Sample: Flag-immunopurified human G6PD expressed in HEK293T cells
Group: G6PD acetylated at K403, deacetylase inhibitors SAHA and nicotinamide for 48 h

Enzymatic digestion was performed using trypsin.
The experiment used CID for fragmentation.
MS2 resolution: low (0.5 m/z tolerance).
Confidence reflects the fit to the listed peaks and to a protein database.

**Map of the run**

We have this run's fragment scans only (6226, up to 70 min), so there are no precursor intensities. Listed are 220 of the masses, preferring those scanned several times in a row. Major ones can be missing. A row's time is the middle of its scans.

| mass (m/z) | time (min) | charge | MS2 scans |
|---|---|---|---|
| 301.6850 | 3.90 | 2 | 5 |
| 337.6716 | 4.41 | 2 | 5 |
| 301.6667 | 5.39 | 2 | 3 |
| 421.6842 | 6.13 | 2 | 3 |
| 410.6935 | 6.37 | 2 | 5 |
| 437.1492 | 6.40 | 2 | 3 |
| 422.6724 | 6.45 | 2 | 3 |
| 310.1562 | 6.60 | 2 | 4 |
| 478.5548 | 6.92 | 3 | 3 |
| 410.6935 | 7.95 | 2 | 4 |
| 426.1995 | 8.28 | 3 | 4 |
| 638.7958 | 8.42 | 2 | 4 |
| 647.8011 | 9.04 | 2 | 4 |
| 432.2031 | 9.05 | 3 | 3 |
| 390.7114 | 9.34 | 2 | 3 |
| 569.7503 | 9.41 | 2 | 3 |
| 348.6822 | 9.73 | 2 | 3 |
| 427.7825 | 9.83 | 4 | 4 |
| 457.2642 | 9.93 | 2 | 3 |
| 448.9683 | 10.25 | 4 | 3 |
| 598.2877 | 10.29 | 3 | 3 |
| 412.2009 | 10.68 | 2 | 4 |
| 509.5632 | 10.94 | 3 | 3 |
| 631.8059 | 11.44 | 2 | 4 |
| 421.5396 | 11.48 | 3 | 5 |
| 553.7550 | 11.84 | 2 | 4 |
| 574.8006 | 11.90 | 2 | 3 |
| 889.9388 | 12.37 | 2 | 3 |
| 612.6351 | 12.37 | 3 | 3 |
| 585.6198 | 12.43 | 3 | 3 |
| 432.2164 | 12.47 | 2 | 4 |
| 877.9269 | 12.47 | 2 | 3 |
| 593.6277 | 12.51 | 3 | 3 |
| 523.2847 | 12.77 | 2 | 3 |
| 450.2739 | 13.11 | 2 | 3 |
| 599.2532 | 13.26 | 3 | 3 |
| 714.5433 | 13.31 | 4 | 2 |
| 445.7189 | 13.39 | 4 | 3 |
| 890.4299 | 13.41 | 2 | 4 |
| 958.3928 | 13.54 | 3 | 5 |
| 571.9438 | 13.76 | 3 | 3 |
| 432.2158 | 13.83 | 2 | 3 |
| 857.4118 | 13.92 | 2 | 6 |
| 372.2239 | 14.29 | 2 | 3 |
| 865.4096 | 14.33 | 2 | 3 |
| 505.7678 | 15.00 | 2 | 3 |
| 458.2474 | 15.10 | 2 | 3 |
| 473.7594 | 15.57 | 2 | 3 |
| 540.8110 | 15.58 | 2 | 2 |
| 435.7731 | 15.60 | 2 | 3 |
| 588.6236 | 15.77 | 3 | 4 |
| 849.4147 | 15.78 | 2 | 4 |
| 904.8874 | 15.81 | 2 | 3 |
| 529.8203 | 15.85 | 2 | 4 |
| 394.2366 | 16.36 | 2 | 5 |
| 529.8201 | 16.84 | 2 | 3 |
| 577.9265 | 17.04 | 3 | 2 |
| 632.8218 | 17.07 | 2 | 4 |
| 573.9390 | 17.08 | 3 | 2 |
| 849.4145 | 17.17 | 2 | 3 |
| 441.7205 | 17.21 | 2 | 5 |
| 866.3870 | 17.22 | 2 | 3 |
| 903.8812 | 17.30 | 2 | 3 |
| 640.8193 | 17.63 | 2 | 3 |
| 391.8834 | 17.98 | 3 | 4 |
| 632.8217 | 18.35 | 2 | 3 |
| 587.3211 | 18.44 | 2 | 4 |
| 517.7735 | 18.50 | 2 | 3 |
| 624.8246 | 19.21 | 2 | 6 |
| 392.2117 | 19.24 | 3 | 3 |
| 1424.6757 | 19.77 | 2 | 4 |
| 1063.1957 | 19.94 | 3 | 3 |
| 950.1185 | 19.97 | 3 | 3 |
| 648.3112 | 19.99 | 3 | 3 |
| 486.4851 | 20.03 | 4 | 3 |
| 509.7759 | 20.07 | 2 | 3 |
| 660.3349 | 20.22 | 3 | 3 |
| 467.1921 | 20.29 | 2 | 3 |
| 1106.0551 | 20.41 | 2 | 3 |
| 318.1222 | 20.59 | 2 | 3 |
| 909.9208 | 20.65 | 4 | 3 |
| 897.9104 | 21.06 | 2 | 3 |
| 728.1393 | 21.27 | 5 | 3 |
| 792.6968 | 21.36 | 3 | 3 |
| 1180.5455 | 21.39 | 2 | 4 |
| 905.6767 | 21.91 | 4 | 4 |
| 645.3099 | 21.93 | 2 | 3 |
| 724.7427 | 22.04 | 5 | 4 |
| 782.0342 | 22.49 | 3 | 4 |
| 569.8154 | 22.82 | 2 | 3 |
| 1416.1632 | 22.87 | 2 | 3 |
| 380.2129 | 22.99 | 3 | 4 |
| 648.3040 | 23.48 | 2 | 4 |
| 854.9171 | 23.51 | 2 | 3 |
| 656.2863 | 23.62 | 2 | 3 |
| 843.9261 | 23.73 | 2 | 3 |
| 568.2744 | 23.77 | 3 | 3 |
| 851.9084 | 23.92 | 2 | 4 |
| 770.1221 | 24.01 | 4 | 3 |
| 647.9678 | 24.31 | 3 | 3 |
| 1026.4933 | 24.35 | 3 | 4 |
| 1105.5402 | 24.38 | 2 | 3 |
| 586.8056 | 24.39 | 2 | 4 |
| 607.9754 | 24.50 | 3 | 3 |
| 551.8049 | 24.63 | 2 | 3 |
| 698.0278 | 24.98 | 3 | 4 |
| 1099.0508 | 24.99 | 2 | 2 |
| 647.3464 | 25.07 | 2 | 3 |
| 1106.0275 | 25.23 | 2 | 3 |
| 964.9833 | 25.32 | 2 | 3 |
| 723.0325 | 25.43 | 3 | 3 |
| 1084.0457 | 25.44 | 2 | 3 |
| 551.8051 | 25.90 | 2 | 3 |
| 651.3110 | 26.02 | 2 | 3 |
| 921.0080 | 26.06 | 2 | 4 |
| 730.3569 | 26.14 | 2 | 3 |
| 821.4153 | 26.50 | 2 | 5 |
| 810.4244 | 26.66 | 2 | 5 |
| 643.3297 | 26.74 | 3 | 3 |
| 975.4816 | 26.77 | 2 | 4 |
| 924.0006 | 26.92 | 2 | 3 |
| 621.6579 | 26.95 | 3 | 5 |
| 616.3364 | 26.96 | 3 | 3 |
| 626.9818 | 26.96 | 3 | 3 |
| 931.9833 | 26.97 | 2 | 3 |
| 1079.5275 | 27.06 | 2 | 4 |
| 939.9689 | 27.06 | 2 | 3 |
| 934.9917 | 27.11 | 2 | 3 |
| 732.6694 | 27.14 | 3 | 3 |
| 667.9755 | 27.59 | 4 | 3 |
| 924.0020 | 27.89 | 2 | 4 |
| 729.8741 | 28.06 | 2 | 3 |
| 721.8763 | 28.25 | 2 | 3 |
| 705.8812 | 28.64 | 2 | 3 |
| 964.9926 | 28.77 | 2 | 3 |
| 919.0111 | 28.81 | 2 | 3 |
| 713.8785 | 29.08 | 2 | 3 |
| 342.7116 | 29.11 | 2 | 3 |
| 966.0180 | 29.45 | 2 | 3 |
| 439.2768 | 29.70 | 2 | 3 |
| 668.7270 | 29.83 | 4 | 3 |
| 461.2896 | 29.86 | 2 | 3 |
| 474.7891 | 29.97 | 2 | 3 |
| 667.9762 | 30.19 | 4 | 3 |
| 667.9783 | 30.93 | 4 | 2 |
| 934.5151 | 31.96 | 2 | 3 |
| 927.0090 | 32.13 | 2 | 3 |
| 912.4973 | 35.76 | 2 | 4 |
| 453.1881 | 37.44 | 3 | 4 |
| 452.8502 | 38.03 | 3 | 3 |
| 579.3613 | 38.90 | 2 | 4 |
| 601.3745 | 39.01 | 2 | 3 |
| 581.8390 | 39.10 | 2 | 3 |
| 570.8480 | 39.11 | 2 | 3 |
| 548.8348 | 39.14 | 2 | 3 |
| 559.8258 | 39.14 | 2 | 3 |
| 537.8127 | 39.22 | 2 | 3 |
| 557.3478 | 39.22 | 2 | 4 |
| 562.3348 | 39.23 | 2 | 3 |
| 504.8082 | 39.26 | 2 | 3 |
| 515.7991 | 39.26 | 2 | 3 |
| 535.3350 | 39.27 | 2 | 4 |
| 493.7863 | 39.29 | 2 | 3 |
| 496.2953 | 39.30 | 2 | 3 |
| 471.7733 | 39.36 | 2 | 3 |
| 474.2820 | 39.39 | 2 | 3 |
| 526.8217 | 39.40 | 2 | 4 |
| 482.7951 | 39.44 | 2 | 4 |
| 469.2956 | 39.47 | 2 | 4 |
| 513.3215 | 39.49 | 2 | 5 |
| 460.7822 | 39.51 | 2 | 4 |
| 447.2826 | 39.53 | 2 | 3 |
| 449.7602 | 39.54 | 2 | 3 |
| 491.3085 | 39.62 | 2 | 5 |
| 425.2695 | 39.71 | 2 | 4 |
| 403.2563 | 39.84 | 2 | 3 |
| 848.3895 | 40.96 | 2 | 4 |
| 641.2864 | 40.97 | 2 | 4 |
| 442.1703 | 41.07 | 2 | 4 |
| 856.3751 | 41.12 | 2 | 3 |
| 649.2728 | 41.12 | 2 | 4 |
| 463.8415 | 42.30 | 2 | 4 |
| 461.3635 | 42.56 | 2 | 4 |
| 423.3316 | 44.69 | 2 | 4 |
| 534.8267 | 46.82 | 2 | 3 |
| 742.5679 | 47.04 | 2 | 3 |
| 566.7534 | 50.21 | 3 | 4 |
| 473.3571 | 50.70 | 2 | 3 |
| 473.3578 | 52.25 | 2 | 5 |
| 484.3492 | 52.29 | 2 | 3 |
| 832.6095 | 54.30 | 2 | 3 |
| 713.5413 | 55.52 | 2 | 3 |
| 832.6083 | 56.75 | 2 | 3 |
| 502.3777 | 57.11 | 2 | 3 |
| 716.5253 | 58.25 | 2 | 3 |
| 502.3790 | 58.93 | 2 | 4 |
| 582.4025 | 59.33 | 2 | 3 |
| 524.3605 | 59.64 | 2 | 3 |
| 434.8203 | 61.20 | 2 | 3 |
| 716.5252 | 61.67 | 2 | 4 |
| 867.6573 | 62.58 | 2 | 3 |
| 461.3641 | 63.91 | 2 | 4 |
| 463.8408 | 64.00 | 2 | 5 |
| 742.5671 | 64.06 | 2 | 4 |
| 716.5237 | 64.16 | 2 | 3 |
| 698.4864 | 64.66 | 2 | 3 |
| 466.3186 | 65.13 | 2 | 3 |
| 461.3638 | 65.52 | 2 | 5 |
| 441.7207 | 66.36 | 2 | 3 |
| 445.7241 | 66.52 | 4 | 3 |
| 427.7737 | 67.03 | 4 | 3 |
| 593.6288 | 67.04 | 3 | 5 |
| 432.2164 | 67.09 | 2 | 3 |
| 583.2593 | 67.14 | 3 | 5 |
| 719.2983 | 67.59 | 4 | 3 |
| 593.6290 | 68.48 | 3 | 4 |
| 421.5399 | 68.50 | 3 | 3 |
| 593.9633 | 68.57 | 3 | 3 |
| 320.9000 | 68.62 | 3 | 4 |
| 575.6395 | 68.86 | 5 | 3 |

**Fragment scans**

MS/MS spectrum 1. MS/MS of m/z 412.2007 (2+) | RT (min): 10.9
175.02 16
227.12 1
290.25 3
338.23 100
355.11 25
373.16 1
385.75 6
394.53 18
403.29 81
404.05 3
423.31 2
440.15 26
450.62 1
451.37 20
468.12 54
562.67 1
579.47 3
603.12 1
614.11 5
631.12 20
Matched peaks:
175.02 → y1 +R
338.23 → y2 +Y
451.37 → y3 +L
373.16 → b4
355.11 → b4-H2O
468.12 → b5-H2O
631.12 → b6-H2O
403.29 → precursor-H2O++
Ranked matches:
  EEGGLYR	probable, 85%

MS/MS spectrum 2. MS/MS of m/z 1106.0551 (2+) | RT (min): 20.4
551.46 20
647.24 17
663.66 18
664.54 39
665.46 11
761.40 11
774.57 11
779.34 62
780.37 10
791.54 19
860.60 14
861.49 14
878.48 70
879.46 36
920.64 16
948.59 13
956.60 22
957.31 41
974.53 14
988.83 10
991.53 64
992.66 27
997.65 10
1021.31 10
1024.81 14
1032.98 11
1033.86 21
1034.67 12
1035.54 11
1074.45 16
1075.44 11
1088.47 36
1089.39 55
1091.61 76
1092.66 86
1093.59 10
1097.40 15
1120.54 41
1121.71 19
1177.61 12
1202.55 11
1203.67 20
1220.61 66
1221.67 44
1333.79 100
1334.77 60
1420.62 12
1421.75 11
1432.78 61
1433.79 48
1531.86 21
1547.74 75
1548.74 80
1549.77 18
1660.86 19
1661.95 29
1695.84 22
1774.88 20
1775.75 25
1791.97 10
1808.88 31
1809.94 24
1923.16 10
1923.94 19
Matched peaks:
791.54 → y7
920.64 → y8 +E
1091.61 → y10 +GN
1220.61 → y11 +E
1333.79 → y12 +L
1432.78 → y13 +V
1547.74 → y14 +D
774.57 → y14++
1660.86 → y15 +I
1774.88 → y16 +N
956.60 → y17++ +H
1021.31 → y18++ +E
664.54 → b6
779.34 → b7 +D
878.48 → b8 +V
991.53 → b9 +L
1120.54 → b10 +E
1177.61 → b11 +G
1420.62 → b13 +NE
1548.74 → b14 +Q
1695.84 → b15 +F
1808.88 → b16 +I
997.65 → b18++ +NA
1032.98 → b19++ +A
1074.45 → y10-NH3
1202.55 → y11-H2O
1203.67 → y11-NH3
647.24 → b6-NH3
761.40 → b7-H2O
861.49 → b8-NH3
974.53 → b9-NH3
1791.97 → b16-NH3
1097.40 → precursor-H2O++
665.46 → b6 iso1
780.37 → b7 iso1
879.46 → b8 iso1
992.66 → b9 iso1
1075.44 → y10-NH3 iso1
1121.71 → b10 iso1
1221.67 → y11 iso1
1334.77 → y12 iso1
1421.75 → b13 iso1
1433.79 → y13 iso1
1549.77 → b14 iso1
1775.75 → y16 iso1
1809.94 → b16 iso1
Ranked matches:
  LGEHNIDVLEGNEQFINAAK	confident, 99%

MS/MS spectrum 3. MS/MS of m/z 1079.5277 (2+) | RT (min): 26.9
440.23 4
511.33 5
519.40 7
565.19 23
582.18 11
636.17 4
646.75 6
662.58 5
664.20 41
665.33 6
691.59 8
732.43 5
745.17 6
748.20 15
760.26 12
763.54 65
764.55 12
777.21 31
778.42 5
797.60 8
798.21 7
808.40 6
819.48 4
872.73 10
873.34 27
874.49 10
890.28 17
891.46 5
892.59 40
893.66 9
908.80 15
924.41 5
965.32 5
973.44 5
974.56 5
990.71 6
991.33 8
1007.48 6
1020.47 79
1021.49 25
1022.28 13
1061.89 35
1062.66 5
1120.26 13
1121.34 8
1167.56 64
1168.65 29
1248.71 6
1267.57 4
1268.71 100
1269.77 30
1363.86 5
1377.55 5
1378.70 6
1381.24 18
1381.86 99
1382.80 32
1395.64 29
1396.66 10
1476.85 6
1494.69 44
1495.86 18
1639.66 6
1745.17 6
Matched peaks:
519.40 → y5
763.54 → y7 +PF
892.59 → y8 +E
1020.47 → y9 +K
1167.56 → y10 +F
1268.71 → y11 +T
1381.86 → y12 +L
691.59 → y12++
1494.69 → y13 +I
748.20 → y13++
797.60 → y14++ +V
908.80 → y16++ +AC(triox)
565.19 → b5
664.20 → b6 +V
777.21 → b7 +I
890.28 → b8 +L
991.33 → b9 +T
1395.64 → b12 +FKE
1639.66 → b14 +PF
1363.86 → y12-H2O
1476.85 → y13-H2O
760.26 → b7-NH3
873.34 → b8-NH3
973.44 → b9-H2O
974.56 → b9-NH3
1248.71 → b11-H2O
1377.55 → b12-H2O
1378.70 → b12-NH3
636.17 → a6
665.33 → b6 iso1
764.55 → y7 iso1
874.49 → b8-NH3 iso1
891.46 → b8 iso1
893.66 → y8 iso1
1021.49 → y9 iso1
1168.65 → y10 iso1
1269.77 → y11 iso1
1382.80 → y12 iso1
1396.66 → b12 iso1
1495.86 → y13 iso1
Ranked matches:
  DNIAC(triox)VILTFKEPFGTEGR	probable, 90%

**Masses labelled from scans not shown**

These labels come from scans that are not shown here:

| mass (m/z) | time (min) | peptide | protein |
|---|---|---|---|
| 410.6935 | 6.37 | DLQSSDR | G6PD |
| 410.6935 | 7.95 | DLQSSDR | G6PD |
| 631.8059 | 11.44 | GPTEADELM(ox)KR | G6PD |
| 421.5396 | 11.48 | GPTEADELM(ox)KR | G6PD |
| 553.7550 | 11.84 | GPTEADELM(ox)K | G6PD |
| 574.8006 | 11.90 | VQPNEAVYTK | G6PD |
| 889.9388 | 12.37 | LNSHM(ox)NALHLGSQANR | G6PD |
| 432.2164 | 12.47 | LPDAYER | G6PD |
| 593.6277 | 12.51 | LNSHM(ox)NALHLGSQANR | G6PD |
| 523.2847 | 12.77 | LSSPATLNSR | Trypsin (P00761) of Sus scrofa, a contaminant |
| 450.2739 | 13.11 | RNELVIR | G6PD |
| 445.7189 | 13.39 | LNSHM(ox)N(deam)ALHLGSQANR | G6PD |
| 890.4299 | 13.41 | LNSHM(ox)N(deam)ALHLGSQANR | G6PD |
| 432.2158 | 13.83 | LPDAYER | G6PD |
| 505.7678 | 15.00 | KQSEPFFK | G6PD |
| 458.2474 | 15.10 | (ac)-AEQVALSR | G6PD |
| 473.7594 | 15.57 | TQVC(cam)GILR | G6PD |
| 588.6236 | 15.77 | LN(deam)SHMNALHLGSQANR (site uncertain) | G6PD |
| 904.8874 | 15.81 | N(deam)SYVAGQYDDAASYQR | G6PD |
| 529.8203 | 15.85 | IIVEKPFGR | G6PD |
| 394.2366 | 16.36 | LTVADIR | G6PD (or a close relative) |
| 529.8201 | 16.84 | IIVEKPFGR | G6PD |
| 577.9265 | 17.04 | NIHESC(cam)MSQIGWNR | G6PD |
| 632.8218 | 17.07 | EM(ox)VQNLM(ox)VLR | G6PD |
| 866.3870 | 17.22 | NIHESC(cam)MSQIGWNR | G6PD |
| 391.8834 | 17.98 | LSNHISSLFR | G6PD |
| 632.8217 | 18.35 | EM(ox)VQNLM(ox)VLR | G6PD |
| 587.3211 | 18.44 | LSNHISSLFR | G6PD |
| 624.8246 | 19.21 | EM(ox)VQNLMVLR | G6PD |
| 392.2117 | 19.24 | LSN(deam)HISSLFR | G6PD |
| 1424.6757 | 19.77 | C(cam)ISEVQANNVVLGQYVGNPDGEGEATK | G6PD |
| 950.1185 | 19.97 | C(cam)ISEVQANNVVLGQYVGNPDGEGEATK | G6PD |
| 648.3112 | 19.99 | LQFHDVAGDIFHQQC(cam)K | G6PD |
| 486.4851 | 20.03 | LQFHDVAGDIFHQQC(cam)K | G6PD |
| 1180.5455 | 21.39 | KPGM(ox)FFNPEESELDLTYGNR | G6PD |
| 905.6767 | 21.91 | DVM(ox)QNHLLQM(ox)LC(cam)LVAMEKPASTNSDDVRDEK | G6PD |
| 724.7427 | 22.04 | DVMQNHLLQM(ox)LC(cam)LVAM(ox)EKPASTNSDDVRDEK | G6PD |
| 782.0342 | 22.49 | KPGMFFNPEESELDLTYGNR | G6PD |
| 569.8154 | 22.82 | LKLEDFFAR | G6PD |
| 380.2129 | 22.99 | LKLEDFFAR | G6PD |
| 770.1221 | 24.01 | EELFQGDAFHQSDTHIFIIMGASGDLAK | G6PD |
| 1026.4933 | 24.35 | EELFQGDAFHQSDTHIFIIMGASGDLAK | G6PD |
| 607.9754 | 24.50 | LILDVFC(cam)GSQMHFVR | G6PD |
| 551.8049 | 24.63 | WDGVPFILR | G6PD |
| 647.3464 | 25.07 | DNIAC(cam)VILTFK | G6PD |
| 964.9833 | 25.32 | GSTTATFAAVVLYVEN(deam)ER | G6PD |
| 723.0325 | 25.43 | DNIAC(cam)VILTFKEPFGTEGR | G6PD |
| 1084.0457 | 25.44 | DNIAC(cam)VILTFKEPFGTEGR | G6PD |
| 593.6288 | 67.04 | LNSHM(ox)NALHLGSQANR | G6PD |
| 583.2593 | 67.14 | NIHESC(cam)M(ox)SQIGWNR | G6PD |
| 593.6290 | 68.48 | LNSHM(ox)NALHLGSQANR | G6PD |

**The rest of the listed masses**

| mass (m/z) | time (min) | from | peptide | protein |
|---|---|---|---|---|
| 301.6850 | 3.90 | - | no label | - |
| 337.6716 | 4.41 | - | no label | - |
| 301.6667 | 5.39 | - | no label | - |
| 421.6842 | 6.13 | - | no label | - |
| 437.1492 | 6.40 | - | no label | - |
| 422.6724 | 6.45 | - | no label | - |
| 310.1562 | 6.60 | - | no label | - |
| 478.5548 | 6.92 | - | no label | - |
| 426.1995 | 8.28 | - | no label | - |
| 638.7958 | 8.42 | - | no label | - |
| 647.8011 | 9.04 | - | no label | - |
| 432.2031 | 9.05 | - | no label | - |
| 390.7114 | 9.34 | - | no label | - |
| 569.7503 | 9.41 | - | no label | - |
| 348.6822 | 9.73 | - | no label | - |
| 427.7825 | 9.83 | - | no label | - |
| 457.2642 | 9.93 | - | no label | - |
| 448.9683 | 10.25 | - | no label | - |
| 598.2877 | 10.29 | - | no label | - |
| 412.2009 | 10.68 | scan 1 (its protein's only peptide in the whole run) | EEGGLYR | MSTO1 (rests on one peptide) |
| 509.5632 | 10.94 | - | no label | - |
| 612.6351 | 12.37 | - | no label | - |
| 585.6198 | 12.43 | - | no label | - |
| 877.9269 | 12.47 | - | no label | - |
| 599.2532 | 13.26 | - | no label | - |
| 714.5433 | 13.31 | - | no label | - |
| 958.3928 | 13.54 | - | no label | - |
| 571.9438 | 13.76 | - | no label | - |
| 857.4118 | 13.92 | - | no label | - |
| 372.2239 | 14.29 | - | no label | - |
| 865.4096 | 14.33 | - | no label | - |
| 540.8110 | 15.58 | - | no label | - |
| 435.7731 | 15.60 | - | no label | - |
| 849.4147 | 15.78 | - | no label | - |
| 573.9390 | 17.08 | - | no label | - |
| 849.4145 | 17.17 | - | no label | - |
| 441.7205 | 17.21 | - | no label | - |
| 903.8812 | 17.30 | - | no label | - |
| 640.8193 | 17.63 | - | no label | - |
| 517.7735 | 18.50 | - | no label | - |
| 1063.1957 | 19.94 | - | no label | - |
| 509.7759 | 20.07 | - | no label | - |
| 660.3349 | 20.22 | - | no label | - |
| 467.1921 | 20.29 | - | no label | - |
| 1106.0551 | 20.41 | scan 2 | LGEHNIDVLEGNEQFINAAK | Trypsin (P00761) of Sus scrofa, a contaminant |
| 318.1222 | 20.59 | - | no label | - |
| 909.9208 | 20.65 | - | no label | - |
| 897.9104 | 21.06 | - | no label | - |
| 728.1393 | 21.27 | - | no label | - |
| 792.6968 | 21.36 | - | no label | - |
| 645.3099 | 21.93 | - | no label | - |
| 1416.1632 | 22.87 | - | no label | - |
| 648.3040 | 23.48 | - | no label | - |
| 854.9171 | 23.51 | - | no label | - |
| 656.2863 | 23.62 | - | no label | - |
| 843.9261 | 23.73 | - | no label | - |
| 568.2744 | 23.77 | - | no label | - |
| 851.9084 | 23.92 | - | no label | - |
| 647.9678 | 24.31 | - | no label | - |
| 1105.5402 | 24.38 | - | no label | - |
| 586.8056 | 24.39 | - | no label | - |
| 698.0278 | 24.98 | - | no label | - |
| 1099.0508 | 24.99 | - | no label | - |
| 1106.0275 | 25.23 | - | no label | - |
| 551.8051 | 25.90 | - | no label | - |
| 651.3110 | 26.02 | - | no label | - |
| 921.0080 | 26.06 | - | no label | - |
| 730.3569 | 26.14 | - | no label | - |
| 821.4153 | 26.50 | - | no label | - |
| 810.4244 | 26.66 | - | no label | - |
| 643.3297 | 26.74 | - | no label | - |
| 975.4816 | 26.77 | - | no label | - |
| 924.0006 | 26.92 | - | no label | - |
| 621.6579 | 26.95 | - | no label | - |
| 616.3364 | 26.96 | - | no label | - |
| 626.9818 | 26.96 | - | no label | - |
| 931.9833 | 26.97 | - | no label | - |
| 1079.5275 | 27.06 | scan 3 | DNIAC(triox)VILTFKEPFGTEGR | G6PD |
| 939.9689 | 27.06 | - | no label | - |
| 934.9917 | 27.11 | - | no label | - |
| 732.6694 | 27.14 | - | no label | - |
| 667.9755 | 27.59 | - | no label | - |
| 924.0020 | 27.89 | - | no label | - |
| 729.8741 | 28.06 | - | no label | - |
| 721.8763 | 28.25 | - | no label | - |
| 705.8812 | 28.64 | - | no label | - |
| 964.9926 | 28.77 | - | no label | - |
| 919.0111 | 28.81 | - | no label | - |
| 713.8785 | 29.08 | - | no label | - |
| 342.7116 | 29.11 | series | probably an ethoxylated polymer, one of a series with steps of C2H4O | - |
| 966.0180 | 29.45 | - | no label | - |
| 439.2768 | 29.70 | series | probably an ethoxylated polymer, one of a series with steps of C2H4O | - |
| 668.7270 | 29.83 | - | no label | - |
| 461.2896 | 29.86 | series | probably an ethoxylated polymer, one of a series with steps of C2H4O | - |
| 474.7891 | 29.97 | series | probably an ethoxylated polymer, one of a series with steps of C2H4O | - |
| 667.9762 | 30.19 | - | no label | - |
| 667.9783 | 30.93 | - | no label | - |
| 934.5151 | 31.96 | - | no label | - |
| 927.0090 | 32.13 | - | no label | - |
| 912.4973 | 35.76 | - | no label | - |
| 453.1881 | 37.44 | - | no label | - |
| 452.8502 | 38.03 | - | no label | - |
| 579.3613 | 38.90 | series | probably an ethoxylated polymer, one of a series with steps of C2H4O | - |
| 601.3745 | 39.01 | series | probably an ethoxylated polymer, one of a series with steps of C2H4O | - |
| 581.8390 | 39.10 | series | probably an ethoxylated polymer, one of a series with steps of C2H4O | - |
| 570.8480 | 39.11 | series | probably an ethoxylated polymer, one of a series with steps of C2H4O | - |
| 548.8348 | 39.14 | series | probably an ethoxylated polymer, one of a series with steps of C2H4O | - |
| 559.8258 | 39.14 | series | probably an ethoxylated polymer, one of a series with steps of C2H4O | - |
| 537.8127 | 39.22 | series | probably an ethoxylated polymer, one of a series with steps of C2H4O | - |
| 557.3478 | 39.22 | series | probably an ethoxylated polymer, one of a series with steps of C2H4O | - |
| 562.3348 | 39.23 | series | probably an ethoxylated polymer, one of a series with steps of C2H4O | - |
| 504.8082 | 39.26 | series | probably an ethoxylated polymer, one of a series with steps of C2H4O | - |
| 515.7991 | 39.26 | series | probably an ethoxylated polymer, one of a series with steps of C2H4O | - |
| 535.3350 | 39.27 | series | probably an ethoxylated polymer, one of a series with steps of C2H4O | - |
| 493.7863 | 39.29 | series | probably an ethoxylated polymer, one of a series with steps of C2H4O | - |
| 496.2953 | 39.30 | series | probably an ethoxylated polymer, one of a series with steps of C2H4O | - |
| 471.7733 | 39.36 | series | probably an ethoxylated polymer, one of a series with steps of C2H4O | - |
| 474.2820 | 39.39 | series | probably an ethoxylated polymer, one of a series with steps of C2H4O | - |
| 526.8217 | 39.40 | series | probably an ethoxylated polymer, one of a series with steps of C2H4O | - |
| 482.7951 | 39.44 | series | probably an ethoxylated polymer, one of a series with steps of C2H4O | - |
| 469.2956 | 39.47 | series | probably an ethoxylated polymer, one of a series with steps of C2H4O | - |
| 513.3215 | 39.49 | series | probably an ethoxylated polymer, one of a series with steps of C2H4O | - |
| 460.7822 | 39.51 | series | probably an ethoxylated polymer, one of a series with steps of C2H4O | - |
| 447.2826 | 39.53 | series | probably an ethoxylated polymer, one of a series with steps of C2H4O | - |
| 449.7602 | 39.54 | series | probably an ethoxylated polymer, one of a series with steps of C2H4O | - |
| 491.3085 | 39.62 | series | probably an ethoxylated polymer, one of a series with steps of C2H4O | - |
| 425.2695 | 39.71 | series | probably an ethoxylated polymer, one of a series with steps of C2H4O | - |
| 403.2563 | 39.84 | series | probably an ethoxylated polymer, one of a series with steps of C2H4O | - |
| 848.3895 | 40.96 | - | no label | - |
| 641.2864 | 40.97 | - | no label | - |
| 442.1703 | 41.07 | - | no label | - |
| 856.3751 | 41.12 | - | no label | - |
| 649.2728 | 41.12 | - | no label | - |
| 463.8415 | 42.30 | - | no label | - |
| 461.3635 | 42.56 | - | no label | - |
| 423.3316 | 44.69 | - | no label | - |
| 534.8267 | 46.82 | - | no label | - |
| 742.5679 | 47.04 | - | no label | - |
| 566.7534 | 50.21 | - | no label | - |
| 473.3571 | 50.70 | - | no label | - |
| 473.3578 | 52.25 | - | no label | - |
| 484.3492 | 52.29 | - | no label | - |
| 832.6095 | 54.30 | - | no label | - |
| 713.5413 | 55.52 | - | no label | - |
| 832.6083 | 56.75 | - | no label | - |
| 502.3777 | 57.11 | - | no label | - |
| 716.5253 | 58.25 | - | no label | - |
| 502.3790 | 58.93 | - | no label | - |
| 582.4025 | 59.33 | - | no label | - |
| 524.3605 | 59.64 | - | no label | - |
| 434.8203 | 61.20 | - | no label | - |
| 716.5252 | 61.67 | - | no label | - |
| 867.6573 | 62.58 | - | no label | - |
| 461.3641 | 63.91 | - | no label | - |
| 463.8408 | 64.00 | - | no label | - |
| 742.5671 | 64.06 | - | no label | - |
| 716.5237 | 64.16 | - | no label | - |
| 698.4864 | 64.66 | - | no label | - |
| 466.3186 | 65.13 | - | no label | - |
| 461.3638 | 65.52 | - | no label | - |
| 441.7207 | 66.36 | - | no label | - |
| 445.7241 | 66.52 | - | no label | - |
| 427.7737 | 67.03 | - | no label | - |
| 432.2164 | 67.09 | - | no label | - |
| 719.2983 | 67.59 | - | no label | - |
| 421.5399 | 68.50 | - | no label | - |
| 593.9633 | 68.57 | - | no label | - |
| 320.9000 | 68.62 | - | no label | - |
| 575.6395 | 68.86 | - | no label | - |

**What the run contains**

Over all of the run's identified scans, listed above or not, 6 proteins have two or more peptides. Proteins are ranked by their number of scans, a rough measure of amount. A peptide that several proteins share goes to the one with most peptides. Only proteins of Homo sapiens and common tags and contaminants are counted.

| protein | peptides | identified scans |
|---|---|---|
| Glucose-6-phosphate 1-dehydrogenase (G6PD, P11413) | 67 | 501 |
| Keratin, type II cytoskeletal 1 (KRT1, P04264), a common contaminant | 18 | 24 |
| Trypsin (P00761, Sus scrofa), a common contaminant | 4 | 19 |
| Keratin, type I cytoskeletal 9 (KRT9, P35527), a common contaminant | 11 | 17 |
| Keratin, type I cytoskeletal 10 (KRT10, P13645), a common contaminant | 8 | 11 |
| Keratin, type II cytoskeletal 2 epidermal (KRT2, P35908), a common contaminant | 4 | 6 |